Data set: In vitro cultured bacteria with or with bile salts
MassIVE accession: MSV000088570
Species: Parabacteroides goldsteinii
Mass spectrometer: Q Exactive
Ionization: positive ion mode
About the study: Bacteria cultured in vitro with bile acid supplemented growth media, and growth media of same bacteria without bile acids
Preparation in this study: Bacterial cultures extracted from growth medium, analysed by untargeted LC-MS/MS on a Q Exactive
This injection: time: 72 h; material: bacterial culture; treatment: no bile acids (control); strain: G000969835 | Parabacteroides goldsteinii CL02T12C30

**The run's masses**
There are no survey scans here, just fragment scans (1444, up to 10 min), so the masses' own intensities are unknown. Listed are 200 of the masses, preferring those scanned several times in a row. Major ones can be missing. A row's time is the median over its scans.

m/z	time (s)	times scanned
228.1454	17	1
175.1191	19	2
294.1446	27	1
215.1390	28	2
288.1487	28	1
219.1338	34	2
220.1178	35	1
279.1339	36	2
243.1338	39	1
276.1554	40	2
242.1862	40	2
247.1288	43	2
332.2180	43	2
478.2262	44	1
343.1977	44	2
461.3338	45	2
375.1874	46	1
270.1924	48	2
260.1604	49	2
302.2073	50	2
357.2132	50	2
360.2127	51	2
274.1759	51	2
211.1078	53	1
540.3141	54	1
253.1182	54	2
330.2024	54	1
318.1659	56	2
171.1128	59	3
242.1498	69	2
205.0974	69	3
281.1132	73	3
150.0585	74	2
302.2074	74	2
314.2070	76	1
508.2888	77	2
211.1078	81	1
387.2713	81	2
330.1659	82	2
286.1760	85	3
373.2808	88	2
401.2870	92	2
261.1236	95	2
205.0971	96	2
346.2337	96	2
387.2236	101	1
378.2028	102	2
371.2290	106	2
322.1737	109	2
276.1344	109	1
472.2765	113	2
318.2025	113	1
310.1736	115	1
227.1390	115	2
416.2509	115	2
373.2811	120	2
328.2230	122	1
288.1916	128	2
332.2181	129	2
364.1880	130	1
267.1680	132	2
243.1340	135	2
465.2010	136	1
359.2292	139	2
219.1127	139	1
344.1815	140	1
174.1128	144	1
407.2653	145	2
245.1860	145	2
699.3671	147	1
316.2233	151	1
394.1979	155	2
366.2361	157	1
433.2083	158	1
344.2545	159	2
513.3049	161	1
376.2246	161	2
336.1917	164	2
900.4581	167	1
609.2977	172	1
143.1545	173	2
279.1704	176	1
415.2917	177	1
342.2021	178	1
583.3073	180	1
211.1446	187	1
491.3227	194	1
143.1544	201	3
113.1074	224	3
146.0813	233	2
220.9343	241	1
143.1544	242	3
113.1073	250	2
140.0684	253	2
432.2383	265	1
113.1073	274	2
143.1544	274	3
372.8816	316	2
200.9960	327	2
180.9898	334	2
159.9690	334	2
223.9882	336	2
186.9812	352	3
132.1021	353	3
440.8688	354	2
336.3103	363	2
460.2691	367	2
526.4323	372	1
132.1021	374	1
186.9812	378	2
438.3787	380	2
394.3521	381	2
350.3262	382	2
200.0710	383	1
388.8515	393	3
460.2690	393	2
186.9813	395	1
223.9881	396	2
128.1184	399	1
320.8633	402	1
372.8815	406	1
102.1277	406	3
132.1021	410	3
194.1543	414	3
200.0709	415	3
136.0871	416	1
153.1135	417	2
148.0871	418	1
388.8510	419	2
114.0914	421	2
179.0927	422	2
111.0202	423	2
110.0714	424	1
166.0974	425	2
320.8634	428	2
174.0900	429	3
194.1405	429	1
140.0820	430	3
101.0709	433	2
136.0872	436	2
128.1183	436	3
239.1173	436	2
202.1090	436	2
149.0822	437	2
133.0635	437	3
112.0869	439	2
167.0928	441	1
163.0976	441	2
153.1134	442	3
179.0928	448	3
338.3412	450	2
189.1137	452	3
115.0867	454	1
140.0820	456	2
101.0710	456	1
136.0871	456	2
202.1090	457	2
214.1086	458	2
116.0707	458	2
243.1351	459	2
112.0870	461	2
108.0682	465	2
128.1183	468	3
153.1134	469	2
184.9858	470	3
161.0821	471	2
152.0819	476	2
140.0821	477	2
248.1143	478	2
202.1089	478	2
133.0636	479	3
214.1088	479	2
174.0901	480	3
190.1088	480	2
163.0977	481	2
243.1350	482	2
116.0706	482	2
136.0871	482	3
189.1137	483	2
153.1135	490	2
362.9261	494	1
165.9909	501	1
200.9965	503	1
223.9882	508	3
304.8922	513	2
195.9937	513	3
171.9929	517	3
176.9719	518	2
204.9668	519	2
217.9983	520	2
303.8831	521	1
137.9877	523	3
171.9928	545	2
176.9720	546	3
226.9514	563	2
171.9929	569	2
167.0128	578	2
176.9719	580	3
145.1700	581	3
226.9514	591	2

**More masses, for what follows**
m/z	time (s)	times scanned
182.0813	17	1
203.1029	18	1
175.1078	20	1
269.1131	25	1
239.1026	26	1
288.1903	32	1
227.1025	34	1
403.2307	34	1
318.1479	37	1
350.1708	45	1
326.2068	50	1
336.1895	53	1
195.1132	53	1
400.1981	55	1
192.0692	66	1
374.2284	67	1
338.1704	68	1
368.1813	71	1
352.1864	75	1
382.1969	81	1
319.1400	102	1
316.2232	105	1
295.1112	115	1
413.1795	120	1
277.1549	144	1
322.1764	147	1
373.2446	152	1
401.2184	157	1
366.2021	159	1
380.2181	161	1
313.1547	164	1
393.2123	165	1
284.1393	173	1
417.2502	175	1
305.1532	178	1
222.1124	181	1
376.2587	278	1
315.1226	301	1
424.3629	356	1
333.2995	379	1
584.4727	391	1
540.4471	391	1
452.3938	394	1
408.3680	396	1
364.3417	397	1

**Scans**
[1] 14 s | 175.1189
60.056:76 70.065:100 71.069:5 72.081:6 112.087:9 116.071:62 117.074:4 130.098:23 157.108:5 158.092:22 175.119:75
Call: Assigned product ions: 130.098 C5H12N3O+, 116.071 C5H10NO2+, 70.065 C4H8N+. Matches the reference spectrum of Arginine. Formula C6H14N4O2, ion [M+H]+, structure N=C(N)NCCCC(N)C(=O)O. Stereochemistry is not determined.

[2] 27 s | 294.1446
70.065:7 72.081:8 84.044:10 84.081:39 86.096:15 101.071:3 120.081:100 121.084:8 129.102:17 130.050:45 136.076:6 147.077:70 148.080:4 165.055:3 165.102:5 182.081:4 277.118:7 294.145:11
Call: Formula C14H19N3O4, ion [M+H]+. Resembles Phe-Gln (NC(=O)CCC(NC(=O)C(N)Cc1ccccc1)C(=O)O) but not peak for peak; possibly an isomer.

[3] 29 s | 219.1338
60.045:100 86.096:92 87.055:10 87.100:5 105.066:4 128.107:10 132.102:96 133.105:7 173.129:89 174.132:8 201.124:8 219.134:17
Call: [M+H]+ of Serylleucine (C9H18N2O4); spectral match. CC(C)CC(NC(=O)C(N)CO)C(=O)O A positional isomer or stereoisomer could give the same spectrum.

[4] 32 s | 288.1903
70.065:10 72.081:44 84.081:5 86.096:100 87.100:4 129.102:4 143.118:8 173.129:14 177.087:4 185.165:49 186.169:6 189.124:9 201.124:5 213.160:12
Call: Assigned product ions: 213.160 C11H21N2O2+, 185.165 C10H21N2O+, 173.129 C8H17N2O2+, 86.096 C5H12N+, 72.081 C4H10N+, 70.065 C4H8N+. [M+H]+ of C13H25N3O4; a weak lead is Ile-Val-Gly, CCC(C)C(N)C(=O)NC(C(=O)NCC(=O)O)C(C)C or something close to it. Confidence 0.51.
Candidates for C13H25N3O4 [M+H]+, with the chance of each:
  Ile-Val-Gly, CCC(C)C(N)C(=O)NC(C(=O)NCC(=O)O)C(C)C 0.43
  Val-Ile-Gly, CCC(C)C(NC(=O)C(N)C(C)C)C(=O)NCC(=O)O 0.04
  something else 0.53

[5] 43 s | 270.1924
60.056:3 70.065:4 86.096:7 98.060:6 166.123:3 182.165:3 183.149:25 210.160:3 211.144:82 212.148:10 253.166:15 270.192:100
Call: Mass differences fit NH3 to 253.166. [M+H]+ of C12H23N5O2; a weak lead is cyclo(L-Leu-Arg), CC(C)CC1NC(=O)C(CCCNC(=N)N)NC1=O or something close to it. Confidence 0.51.
Candidates for C12H23N5O2 [M+H]+, with the chance of each:
  cyclo(L-Leu-Arg), CC(C)CC1NC(=O)C(CCCNC(=N)N)NC1=O 0.36
  CCC(C)C1NC(=O)C(CCCNC(=N)N)NC1=O (in silico) 0.08
  something else 0.56

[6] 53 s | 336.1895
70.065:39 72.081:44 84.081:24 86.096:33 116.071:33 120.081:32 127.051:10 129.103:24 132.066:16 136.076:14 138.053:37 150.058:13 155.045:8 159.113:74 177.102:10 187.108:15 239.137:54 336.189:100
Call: [M+Na]+ of C15H27N3O4; a weak lead is Val-Val-Pro, CC(C)C(N)C(=O)NC(C(=O)N1CCCC1C(=O)O)C(C)C or something close to it. Confidence 0.51.
Candidates for C15H27N3O4 [M+Na]+, with the chance of each:
  Val-Val-Pro, CC(C)C(N)C(=O)NC(C(=O)N1CCCC1C(=O)O)C(C)C 0.35
  something else 0.65

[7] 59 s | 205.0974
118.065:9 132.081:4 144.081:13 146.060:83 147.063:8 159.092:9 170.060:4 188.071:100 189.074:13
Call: Level 2: Tryptophan | C11H12N2O2 | [M+H]+ | c12ccccc1[nH]cc2CC(N)C(=O)O Ambiguous: O=C(O)CNCc1c[nH]c2ccccc12 fits too.

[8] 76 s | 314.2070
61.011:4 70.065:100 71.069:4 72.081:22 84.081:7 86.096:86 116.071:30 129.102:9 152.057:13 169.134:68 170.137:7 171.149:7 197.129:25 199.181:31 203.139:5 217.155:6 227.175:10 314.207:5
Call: Assigned ions: 169.134 C9H17N2O+, 86.096 C5H12N+, 70.065 C4H8N+. [M+H]+ of C15H27N3O4; a weak lead is Pro-Val-Val, CC(C)C(NC(=O)C(NC(=O)C1CCCN1)C(C)C)C(=O)O or something close to it. Confidence 0.59.

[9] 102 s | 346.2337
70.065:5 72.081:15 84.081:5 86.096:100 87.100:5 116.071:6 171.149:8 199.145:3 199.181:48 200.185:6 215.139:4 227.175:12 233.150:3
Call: [M+H]+ of C16H31N3O5; a weak lead is Leu-Leu-Thr, CC(C)CC(N)C(=O)NC(CC(C)C)C(=O)NC(C(=O)O)C(C)O or something close to it. Confidence 0.51.

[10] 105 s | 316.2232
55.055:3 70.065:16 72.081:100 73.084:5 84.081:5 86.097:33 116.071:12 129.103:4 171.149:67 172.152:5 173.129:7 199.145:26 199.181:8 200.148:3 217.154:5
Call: Fragment formulas: 199.145 C10H19N2O2+, 171.149 C9H19N2O+, 86.097 C5H12N+, 72.081 C4H10N+. [M+H]+ of C15H29N3O4; probably CC(C)C(N)C(=O)NC(C(=O)NC(C(=O)O)C(C)C)C(C)C or a near isomer. Confidence 0.71.

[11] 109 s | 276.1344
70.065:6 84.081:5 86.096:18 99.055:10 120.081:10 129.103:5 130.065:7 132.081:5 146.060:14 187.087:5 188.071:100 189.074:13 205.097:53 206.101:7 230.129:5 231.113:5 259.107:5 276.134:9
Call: [M+H]+ of C14H17N3O3; a weak lead is Alanyl-tryptophan, CC(N)C(=O)NC(Cc1c[nH]c2ccccc12)C(=O)O or something close to it. Confidence 0.67. Class: Carboxylic acids and derivatives.

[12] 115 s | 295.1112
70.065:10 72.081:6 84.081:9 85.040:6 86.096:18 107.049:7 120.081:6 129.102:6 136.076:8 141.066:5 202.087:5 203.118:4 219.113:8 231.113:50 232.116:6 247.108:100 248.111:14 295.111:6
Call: Mass differences fit CH4S to 247.108. [M+H]+ of C14H18N2O3S; a weak lead is CSCCC1NC(=O)C(Cc2ccc(O)cc2)NC1=O or something close to it. Confidence 0.51.

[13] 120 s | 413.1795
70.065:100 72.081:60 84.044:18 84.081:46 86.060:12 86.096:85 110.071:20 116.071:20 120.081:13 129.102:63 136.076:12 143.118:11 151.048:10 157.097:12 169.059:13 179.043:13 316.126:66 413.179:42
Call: [M+Na]+ of C19H26N4O5; a weak lead is Phe-Gln-Pro, NC(=O)CCC(NC(=O)C(N)Cc1ccccc1)C(=O)N1CCCC1C(=O)O or something close to it. This ion alone may not settle the call. Confidence 0.62.

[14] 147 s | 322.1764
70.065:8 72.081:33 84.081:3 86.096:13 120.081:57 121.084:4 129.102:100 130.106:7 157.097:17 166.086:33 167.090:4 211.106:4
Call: [M+H]+ of C16H23N3O4; a weak lead is Val-Gly-Phe, CC(C)C(N)C(=O)NCC(=O)NC(Cc1ccccc1)C(=O)O or something close to it. Confidence 0.67.

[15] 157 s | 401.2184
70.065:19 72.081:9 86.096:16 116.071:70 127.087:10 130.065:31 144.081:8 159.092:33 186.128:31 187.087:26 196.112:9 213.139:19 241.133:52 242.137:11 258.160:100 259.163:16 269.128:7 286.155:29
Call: Assigned ions: 258.160 C15H20N3O+, 241.133 C15H17N2O+, 186.128 C13H16N+, 159.092 C10H11N2+, 130.065 C9H8N+, 116.071 C5H10NO2+. [M+H]+ of C21H28N4O4; probably CC(C)C(NC(=O)C(N)Cc1c[nH]c2ccccc12)C(=O)N1CCCC1C(=O)O or a near isomer. Confidence 0.77.

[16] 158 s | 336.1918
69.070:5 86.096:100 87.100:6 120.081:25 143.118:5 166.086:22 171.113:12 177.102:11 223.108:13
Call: [M+H]+ of C17H25N3O4; a weak lead is Ile-Gly-Phe, CCC(C)C(N)C(=O)NCC(=O)NC(Cc1ccccc1)C(=O)O or something close to it. Confidence 0.61.

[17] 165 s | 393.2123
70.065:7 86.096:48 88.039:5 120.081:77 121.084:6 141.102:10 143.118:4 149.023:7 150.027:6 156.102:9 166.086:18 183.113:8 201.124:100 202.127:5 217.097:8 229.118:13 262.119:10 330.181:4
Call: [M+H]+ of C19H28N4O5; a weak lead is Asn-Ile-Phe, CCC(C)C(NC(=O)C(N)CC(N)=O)C(=O)NC(Cc1ccccc1)C(=O)O or something close to it. Confidence 0.51.

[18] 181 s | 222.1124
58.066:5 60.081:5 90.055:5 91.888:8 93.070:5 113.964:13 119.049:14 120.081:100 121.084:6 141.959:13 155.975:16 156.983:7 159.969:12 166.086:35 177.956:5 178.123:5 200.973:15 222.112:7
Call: [M+H]+ of C12H15NO3; best candidate, uncertain: 3-phenyl-2-(propanoylamino)propanoic acid, CCC(=O)NC(Cc1ccccc1)C(=O)O. Confidence 0.67.
Candidates for C12H15NO3 [M+H]+, with the chance of each:
  3-phenyl-2-(propanoylamino)propanoic acid, CCC(=O)NC(Cc1ccccc1)C(=O)O 0.67
  something else 0.33

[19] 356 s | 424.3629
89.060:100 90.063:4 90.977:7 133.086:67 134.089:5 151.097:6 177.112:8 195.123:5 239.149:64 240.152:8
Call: [M+NH4]+ of C22H46O6; probably Laureth-5, CCCCCCCCCCCCOCCOCCOCCOCCOCCO or a near isomer. Confidence 0.78.
Candidates for C22H46O6 [M+NH4]+, with the chance of each:
  Laureth-5, CCCCCCCCCCCCOCCOCCOCCOCCOCCO 0.49
  CCCCCCCCCCC(C)OCCOCCOCCOCCOCCO 0.17
  CCCCCCCCCC(CC)OCCOCCOCCOCCOCCO 0.09
  CCCCCCCC(CCCC)OCCOCCOCCOCCOCCO 0.04
  something else 0.21

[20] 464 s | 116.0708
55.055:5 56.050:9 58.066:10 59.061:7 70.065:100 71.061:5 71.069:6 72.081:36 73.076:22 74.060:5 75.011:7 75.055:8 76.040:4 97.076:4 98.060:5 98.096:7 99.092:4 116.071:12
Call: Mass differences fit CO2 to 72.081, CH2O2 to 70.065. Fragment formulas: 72.081 C4H10N+, 70.065 C4H8N+. Likely Proline, O=C(O)C1CCCN1 (C5H9NO2, [M+H]+). Confidence 0.71.
Candidates for C5H9NO2 [M+H]+, with the chance of each:
  Proline, O=C(O)C1CCCN1 0.71
  2-(prop-1-enylamino)acetic acid, CC=CNCC(=O)O 0.05
  something else 0.24

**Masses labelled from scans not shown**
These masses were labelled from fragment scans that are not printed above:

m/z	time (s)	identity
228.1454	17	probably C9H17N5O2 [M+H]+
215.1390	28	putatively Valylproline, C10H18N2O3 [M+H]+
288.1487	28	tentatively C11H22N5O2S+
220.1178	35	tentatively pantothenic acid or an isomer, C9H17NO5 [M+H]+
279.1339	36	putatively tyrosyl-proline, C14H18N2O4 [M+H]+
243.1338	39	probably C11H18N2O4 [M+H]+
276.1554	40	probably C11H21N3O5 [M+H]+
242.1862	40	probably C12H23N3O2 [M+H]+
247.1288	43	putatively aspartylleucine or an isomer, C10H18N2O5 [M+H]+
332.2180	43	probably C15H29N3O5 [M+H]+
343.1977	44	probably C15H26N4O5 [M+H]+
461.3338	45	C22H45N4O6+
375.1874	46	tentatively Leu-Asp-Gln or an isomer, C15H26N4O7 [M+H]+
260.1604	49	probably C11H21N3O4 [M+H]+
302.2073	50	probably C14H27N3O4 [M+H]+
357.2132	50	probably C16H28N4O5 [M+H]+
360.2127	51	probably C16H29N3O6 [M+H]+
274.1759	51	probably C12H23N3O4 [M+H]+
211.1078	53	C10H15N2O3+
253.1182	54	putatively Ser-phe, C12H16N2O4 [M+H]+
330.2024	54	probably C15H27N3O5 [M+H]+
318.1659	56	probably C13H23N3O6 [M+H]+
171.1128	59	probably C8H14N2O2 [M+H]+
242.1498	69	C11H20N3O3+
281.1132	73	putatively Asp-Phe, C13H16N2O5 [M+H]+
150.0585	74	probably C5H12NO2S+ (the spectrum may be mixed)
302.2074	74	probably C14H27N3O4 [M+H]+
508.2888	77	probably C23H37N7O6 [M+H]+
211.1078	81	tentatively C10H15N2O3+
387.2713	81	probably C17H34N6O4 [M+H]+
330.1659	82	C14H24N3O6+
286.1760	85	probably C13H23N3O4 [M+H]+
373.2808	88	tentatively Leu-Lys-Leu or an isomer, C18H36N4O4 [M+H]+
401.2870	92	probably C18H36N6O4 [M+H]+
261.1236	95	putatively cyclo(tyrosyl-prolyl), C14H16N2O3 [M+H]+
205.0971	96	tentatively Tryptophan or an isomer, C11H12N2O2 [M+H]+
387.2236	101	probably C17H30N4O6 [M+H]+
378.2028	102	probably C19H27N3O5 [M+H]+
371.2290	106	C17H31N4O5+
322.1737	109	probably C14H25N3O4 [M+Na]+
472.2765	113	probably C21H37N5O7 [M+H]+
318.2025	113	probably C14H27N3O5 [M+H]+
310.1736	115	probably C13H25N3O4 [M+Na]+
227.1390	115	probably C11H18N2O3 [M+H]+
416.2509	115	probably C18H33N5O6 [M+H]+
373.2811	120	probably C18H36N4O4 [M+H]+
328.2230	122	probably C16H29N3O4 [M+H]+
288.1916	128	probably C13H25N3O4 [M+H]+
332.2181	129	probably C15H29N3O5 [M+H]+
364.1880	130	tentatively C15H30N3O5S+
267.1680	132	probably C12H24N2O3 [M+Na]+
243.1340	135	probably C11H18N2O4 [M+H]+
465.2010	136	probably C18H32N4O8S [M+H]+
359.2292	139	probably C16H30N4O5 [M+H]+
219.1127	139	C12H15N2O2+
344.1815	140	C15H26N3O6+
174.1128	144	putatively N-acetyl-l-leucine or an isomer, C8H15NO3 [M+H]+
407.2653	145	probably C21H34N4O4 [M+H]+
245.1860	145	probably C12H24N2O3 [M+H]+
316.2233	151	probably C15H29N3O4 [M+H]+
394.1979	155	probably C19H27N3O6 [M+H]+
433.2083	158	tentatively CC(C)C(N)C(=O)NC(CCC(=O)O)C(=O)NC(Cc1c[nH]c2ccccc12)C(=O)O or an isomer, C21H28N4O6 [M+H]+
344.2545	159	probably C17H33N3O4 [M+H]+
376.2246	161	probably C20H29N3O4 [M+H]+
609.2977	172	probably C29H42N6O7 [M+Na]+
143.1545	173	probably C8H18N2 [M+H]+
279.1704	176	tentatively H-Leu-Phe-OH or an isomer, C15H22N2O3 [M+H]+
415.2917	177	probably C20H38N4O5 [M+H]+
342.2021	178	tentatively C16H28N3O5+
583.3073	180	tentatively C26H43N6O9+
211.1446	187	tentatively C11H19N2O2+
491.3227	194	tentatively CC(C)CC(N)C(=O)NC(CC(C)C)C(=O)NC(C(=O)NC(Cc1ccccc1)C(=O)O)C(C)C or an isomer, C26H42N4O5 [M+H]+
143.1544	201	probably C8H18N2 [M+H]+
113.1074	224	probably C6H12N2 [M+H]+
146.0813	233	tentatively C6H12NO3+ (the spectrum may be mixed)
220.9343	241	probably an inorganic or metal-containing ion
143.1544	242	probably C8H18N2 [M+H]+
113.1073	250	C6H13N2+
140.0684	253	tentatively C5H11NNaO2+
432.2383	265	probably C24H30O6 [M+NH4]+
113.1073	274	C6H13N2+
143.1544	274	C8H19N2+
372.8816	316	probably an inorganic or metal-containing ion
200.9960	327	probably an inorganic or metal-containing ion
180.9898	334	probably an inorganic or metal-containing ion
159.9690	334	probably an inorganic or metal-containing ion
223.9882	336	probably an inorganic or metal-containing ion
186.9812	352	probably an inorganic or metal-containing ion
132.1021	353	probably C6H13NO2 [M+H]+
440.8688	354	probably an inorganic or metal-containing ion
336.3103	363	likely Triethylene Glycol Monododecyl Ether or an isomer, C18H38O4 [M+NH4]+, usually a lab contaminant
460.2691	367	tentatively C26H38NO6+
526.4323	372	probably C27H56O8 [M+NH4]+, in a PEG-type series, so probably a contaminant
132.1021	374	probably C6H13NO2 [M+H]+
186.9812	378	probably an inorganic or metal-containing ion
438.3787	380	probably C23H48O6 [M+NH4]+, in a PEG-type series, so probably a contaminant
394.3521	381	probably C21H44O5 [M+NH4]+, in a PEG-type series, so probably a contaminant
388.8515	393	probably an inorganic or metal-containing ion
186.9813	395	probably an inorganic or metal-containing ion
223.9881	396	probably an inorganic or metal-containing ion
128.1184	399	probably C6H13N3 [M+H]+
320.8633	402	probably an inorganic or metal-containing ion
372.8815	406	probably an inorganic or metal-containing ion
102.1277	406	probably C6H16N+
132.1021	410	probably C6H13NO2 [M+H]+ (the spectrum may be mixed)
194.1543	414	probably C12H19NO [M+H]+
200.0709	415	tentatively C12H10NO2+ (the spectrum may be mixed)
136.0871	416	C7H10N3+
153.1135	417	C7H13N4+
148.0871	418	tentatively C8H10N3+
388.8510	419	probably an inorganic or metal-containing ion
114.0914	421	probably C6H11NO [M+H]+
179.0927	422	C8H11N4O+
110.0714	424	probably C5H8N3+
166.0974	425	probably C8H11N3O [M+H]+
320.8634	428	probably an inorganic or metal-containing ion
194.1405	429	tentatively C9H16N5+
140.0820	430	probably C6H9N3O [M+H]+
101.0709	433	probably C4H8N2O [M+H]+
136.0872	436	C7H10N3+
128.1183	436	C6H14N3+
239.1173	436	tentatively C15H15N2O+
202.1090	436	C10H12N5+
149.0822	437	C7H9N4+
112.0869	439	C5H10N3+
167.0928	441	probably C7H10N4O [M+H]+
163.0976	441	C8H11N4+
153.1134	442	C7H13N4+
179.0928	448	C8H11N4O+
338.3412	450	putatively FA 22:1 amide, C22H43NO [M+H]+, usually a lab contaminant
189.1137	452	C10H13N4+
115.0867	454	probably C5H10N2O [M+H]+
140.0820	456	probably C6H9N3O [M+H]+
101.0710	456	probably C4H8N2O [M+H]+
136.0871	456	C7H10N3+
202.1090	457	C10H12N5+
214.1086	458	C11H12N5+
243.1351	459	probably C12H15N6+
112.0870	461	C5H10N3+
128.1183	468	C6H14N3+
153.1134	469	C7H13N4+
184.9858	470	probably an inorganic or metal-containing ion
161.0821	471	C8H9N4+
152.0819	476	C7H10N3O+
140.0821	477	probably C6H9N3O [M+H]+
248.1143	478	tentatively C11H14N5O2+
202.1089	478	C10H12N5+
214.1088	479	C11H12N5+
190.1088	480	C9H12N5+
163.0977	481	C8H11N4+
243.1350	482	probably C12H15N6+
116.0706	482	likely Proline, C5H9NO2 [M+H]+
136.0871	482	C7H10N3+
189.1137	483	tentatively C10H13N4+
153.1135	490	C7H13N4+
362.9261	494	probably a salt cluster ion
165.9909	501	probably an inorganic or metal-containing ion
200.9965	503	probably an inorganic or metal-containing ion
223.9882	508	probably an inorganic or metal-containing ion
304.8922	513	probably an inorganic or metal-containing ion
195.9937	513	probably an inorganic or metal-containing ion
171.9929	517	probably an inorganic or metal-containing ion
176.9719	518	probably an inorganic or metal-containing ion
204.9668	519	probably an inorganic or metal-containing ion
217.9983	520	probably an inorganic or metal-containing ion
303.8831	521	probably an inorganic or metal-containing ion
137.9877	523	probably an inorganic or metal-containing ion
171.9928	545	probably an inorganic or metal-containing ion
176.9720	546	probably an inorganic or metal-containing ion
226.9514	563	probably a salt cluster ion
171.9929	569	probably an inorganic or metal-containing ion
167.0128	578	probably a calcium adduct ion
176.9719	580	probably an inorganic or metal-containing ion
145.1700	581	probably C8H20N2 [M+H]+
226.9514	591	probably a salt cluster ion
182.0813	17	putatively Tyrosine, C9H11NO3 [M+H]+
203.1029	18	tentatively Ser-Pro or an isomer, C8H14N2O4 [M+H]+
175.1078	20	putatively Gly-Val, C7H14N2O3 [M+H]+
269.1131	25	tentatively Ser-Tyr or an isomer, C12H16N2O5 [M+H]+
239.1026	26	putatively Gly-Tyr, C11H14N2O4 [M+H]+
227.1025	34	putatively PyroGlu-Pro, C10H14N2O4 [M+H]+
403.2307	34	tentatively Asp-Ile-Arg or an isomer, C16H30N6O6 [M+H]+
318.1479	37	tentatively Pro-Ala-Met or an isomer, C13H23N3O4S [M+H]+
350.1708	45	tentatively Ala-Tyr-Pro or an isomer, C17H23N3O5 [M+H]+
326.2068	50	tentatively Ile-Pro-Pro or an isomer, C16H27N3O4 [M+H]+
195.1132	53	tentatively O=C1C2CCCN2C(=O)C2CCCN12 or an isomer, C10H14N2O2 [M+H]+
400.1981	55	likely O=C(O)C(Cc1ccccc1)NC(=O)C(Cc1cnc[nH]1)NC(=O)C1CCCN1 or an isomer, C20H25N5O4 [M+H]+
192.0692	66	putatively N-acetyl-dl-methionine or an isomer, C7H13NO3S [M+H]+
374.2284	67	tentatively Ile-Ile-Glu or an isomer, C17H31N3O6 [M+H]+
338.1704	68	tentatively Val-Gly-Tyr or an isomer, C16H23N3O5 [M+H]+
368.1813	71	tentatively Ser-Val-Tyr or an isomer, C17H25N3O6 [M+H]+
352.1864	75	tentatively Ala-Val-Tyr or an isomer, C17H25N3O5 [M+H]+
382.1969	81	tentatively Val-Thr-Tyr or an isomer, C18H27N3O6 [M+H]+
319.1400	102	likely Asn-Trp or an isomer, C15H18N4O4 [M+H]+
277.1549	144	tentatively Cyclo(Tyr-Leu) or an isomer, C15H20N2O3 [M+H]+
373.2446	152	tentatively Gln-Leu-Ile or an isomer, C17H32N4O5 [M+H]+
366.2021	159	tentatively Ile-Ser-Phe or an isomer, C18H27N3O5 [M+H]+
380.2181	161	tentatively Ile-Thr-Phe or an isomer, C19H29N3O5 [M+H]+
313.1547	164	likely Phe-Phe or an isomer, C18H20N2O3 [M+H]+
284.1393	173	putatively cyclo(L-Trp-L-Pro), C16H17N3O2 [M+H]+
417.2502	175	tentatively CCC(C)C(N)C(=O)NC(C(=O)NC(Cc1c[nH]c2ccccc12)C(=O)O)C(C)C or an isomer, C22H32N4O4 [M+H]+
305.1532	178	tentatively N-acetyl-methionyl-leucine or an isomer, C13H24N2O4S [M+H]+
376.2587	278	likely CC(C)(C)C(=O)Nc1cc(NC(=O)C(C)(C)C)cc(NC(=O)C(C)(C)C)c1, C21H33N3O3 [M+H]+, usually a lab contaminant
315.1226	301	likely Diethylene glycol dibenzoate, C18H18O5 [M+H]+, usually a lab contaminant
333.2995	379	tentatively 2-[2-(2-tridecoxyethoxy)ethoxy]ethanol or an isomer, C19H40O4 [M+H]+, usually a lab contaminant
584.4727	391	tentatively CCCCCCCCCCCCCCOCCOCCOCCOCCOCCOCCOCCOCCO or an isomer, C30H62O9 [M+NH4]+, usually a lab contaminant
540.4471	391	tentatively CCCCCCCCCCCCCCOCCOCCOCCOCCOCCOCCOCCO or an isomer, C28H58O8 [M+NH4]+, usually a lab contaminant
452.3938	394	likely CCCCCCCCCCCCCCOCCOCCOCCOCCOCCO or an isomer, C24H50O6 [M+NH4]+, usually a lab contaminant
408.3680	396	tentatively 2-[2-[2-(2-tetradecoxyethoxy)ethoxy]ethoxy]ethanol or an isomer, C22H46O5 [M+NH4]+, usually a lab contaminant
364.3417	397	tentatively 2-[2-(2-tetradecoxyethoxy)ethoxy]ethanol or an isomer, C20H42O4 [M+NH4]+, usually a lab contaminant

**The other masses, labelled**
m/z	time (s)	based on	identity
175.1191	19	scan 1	putatively Arginine, C6H14N4O2 [M+H]+
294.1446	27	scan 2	tentatively Phe-Gln or an isomer, C14H19N3O4 [M+H]+
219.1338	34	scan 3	putatively Serylleucine or an isomer, C9H18N2O4 [M+H]+
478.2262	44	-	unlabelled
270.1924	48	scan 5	tentatively cyclo(L-Leu-Arg) or an isomer, C12H23N5O2 [M+H]+
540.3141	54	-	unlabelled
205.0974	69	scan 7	putatively Tryptophan or an isomer, C11H12N2O2 [M+H]+
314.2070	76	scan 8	tentatively Pro-Val-Val or an isomer, C15H27N3O4 [M+H]+
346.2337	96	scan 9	tentatively Leu-Leu-Thr or an isomer, C16H31N3O5 [M+H]+
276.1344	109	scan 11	tentatively Alanyl-tryptophan or an isomer, C14H17N3O3 [M+H]+
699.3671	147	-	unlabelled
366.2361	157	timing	probably [M+Na]+ of the molecule that gives 344.2545 (C17H33N3O4)
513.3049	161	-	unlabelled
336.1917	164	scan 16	tentatively Ile-Gly-Phe or an isomer, C17H25N3O4 [M+H]+
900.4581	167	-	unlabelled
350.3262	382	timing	probably [M+NH4]+ of the molecule that gives 333.2995 (tentatively 2-[2-(2-tridecoxyethoxy)ethoxy]ethanol or an isomer), usually a lab contaminant
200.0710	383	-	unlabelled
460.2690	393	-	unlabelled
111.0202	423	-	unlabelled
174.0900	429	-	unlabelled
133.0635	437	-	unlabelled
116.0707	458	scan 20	likely Proline, C5H9NO2 [M+H]+
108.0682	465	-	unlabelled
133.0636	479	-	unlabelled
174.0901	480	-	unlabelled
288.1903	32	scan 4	tentatively Ile-Val-Gly or an isomer, C13H25N3O4 [M+H]+
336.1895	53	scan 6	tentatively Val-Val-Pro or an isomer, C15H27N3O4 [M+Na]+
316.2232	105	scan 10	likely CC(C)C(N)C(=O)NC(C(=O)NC(C(=O)O)C(C)C)C(C)C or an isomer, C15H29N3O4 [M+H]+
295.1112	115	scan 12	tentatively CSCCC1NC(=O)C(Cc2ccc(O)cc2)NC1=O or an isomer, C14H18N2O3S [M+H]+
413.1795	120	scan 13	tentatively Phe-Gln-Pro or an isomer, C19H26N4O5 [M+Na]+
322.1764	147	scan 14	tentatively Val-Gly-Phe or an isomer, C16H23N3O4 [M+H]+
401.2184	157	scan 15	likely CC(C)C(NC(=O)C(N)Cc1c[nH]c2ccccc12)C(=O)N1CCCC1C(=O)O or an isomer, C21H28N4O4 [M+H]+
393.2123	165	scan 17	tentatively Asn-Ile-Phe or an isomer, C19H28N4O5 [M+H]+
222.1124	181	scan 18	tentatively 3-phenyl-2-(propanoylamino)propanoic acid, C12H15NO3 [M+H]+
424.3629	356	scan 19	likely Laureth-5 or an isomer, C22H46O6 [M+NH4]+, usually a lab contaminant

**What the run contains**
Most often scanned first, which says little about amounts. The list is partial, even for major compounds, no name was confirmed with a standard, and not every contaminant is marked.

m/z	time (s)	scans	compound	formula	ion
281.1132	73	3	putatively Asp-Phe	C13H16N2O5	[M+H]+
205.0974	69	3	putatively Tryptophan or an isomer	C11H12N2O2	[M+H]+
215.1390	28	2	putatively Valylproline	C10H18N2O3	[M+H]+
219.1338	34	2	putatively Serylleucine or an isomer	C9H18N2O4	[M+H]+
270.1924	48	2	tentatively cyclo(L-Leu-Arg) or an isomer	C12H23N5O2	[M+H]+
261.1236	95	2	putatively cyclo(tyrosyl-prolyl)	C14H16N2O3	[M+H]+
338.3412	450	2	putatively FA 22:1 amide, usually a lab contaminant	C22H43NO	[M+H]+
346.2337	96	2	tentatively Leu-Leu-Thr or an isomer	C16H31N3O5	[M+H]+
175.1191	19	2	putatively Arginine	C6H14N4O2	[M+H]+
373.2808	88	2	tentatively Leu-Lys-Leu or an isomer	C18H36N4O4	[M+H]+
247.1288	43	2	putatively aspartylleucine or an isomer	C10H18N2O5	[M+H]+
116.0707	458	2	likely Proline	C5H9NO2	[M+H]+
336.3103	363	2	likely Triethylene Glycol Monododecyl Ether or an isomer, usually a lab contaminant	C18H38O4	[M+NH4]+
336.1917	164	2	tentatively Ile-Gly-Phe or an isomer	C17H25N3O4	[M+H]+
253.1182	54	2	putatively Ser-phe	C12H16N2O4	[M+H]+
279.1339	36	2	putatively tyrosyl-proline	C14H18N2O4	[M+H]+
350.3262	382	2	tentatively 2-[2-(2-tridecoxyethoxy)ethoxy]ethanol or an isomer, usually a lab contaminant	C19H40O4	probably [M+NH4]+
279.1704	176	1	tentatively H-Leu-Phe-OH or an isomer	C15H22N2O3	[M+H]+
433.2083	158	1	tentatively CC(C)C(N)C(=O)NC(CCC(=O)O)C(=O)NC(Cc1c[nH]c2ccccc12)C(=O)O or an isomer	C21H28N4O6	[M+H]+
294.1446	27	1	tentatively Phe-Gln or an isomer	C14H19N3O4	[M+H]+
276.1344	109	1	tentatively Alanyl-tryptophan or an isomer	C14H17N3O3	[M+H]+
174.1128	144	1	putatively N-acetyl-l-leucine or an isomer	C8H15NO3	[M+H]+
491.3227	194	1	tentatively CC(C)CC(N)C(=O)NC(CC(C)C)C(=O)NC(C(=O)NC(Cc1ccccc1)C(=O)O)C(C)C or an isomer	C26H42N4O5	[M+H]+
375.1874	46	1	tentatively Leu-Asp-Gln or an isomer	C15H26N4O7	[M+H]+
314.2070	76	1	tentatively Pro-Val-Val or an isomer	C15H27N3O4	[M+H]+
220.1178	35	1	tentatively pantothenic acid or an isomer	C9H17NO5	[M+H]+
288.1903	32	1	tentatively Ile-Val-Gly or an isomer	C13H25N3O4	[M+H]+
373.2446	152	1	tentatively Gln-Leu-Ile or an isomer	C17H32N4O5	[M+H]+
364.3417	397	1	tentatively 2-[2-(2-tetradecoxyethoxy)ethoxy]ethanol or an isomer, usually a lab contaminant	C20H42O4	[M+NH4]+
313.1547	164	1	likely Phe-Phe or an isomer	C18H20N2O3	[M+H]+
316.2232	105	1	likely CC(C)C(N)C(=O)NC(C(=O)NC(C(=O)O)C(C)C)C(C)C or an isomer	C15H29N3O4	[M+H]+
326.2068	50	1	tentatively Ile-Pro-Pro or an isomer	C16H27N3O4	[M+H]+
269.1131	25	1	tentatively Ser-Tyr or an isomer	C12H16N2O5	[M+H]+
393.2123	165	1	tentatively Asn-Ile-Phe or an isomer	C19H28N4O5	[M+H]+
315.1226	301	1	likely Diethylene glycol dibenzoate, usually a lab contaminant	C18H18O5	[M+H]+
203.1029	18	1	tentatively Ser-Pro or an isomer	C8H14N2O4	[M+H]+
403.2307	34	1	tentatively Asp-Ile-Arg or an isomer	C16H30N6O6	[M+H]+
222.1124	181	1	tentatively 3-phenyl-2-(propanoylamino)propanoic acid	C12H15NO3	[M+H]+
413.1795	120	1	tentatively Phe-Gln-Pro or an isomer	C19H26N4O5	[M+Na]+
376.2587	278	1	likely CC(C)(C)C(=O)Nc1cc(NC(=O)C(C)(C)C)cc(NC(=O)C(C)(C)C)c1, usually a lab contaminant	C21H33N3O3	[M+H]+
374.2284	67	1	tentatively Ile-Ile-Glu or an isomer	C17H31N3O6	[M+H]+
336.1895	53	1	tentatively Val-Val-Pro or an isomer	C15H27N3O4	[M+Na]+
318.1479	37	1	tentatively Pro-Ala-Met or an isomer	C13H23N3O4S	[M+H]+
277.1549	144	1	tentatively Cyclo(Tyr-Leu) or an isomer	C15H20N2O3	[M+H]+
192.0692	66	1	putatively N-acetyl-dl-methionine or an isomer	C7H13NO3S	[M+H]+
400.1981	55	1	likely O=C(O)C(Cc1ccccc1)NC(=O)C(Cc1cnc[nH]1)NC(=O)C1CCCN1 or an isomer	C20H25N5O4	[M+H]+
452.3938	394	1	likely CCCCCCCCCCCCCCOCCOCCOCCOCCOCCO or an isomer, usually a lab contaminant	C24H50O6	[M+NH4]+
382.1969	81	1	tentatively Val-Thr-Tyr or an isomer	C18H27N3O6	[M+H]+
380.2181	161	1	tentatively Ile-Thr-Phe or an isomer	C19H29N3O5	[M+H]+
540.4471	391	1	tentatively CCCCCCCCCCCCCCOCCOCCOCCOCCOCCOCCOCCO or an isomer, usually a lab contaminant	C28H58O8	[M+NH4]+
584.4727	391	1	tentatively CCCCCCCCCCCCCCOCCOCCOCCOCCOCCOCCOCCOCCO or an isomer, usually a lab contaminant	C30H62O9	[M+NH4]+
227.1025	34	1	putatively PyroGlu-Pro	C10H14N2O4	[M+H]+
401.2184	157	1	likely CC(C)C(NC(=O)C(N)Cc1c[nH]c2ccccc12)C(=O)N1CCCC1C(=O)O or an isomer	C21H28N4O4	[M+H]+
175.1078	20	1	putatively Gly-Val	C7H14N2O3	[M+H]+
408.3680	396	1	tentatively 2-[2-[2-(2-tetradecoxyethoxy)ethoxy]ethoxy]ethanol or an isomer, usually a lab contaminant	C22H46O5	[M+NH4]+
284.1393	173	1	putatively cyclo(L-Trp-L-Pro)	C16H17N3O2	[M+H]+
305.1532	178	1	tentatively N-acetyl-methionyl-leucine or an isomer	C13H24N2O4S	[M+H]+
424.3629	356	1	likely Laureth-5 or an isomer, usually a lab contaminant	C22H46O6	[M+NH4]+
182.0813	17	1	putatively Tyrosine	C9H11NO3	[M+H]+
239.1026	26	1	putatively Gly-Tyr	C11H14N2O4	[M+H]+
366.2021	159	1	tentatively Ile-Ser-Phe or an isomer	C18H27N3O5	[M+H]+
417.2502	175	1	tentatively CCC(C)C(N)C(=O)NC(C(=O)NC(Cc1c[nH]c2ccccc12)C(=O)O)C(C)C or an isomer	C22H32N4O4	[M+H]+
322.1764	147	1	tentatively Val-Gly-Phe or an isomer	C16H23N3O4	[M+H]+
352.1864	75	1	tentatively Ala-Val-Tyr or an isomer	C17H25N3O5	[M+H]+
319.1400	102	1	likely Asn-Trp or an isomer	C15H18N4O4	[M+H]+
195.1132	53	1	tentatively O=C1C2CCCN2C(=O)C2CCCN12 or an isomer	C10H14N2O2	[M+H]+
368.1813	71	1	tentatively Ser-Val-Tyr or an isomer	C17H25N3O6	[M+H]+
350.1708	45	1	tentatively Ala-Tyr-Pro or an isomer	C17H23N3O5	[M+H]+
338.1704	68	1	tentatively Val-Gly-Tyr or an isomer	C16H23N3O5	[M+H]+
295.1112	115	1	tentatively CSCCC1NC(=O)C(Cc2ccc(O)cc2)NC1=O or an isomer	C14H18N2O3S	[M+H]+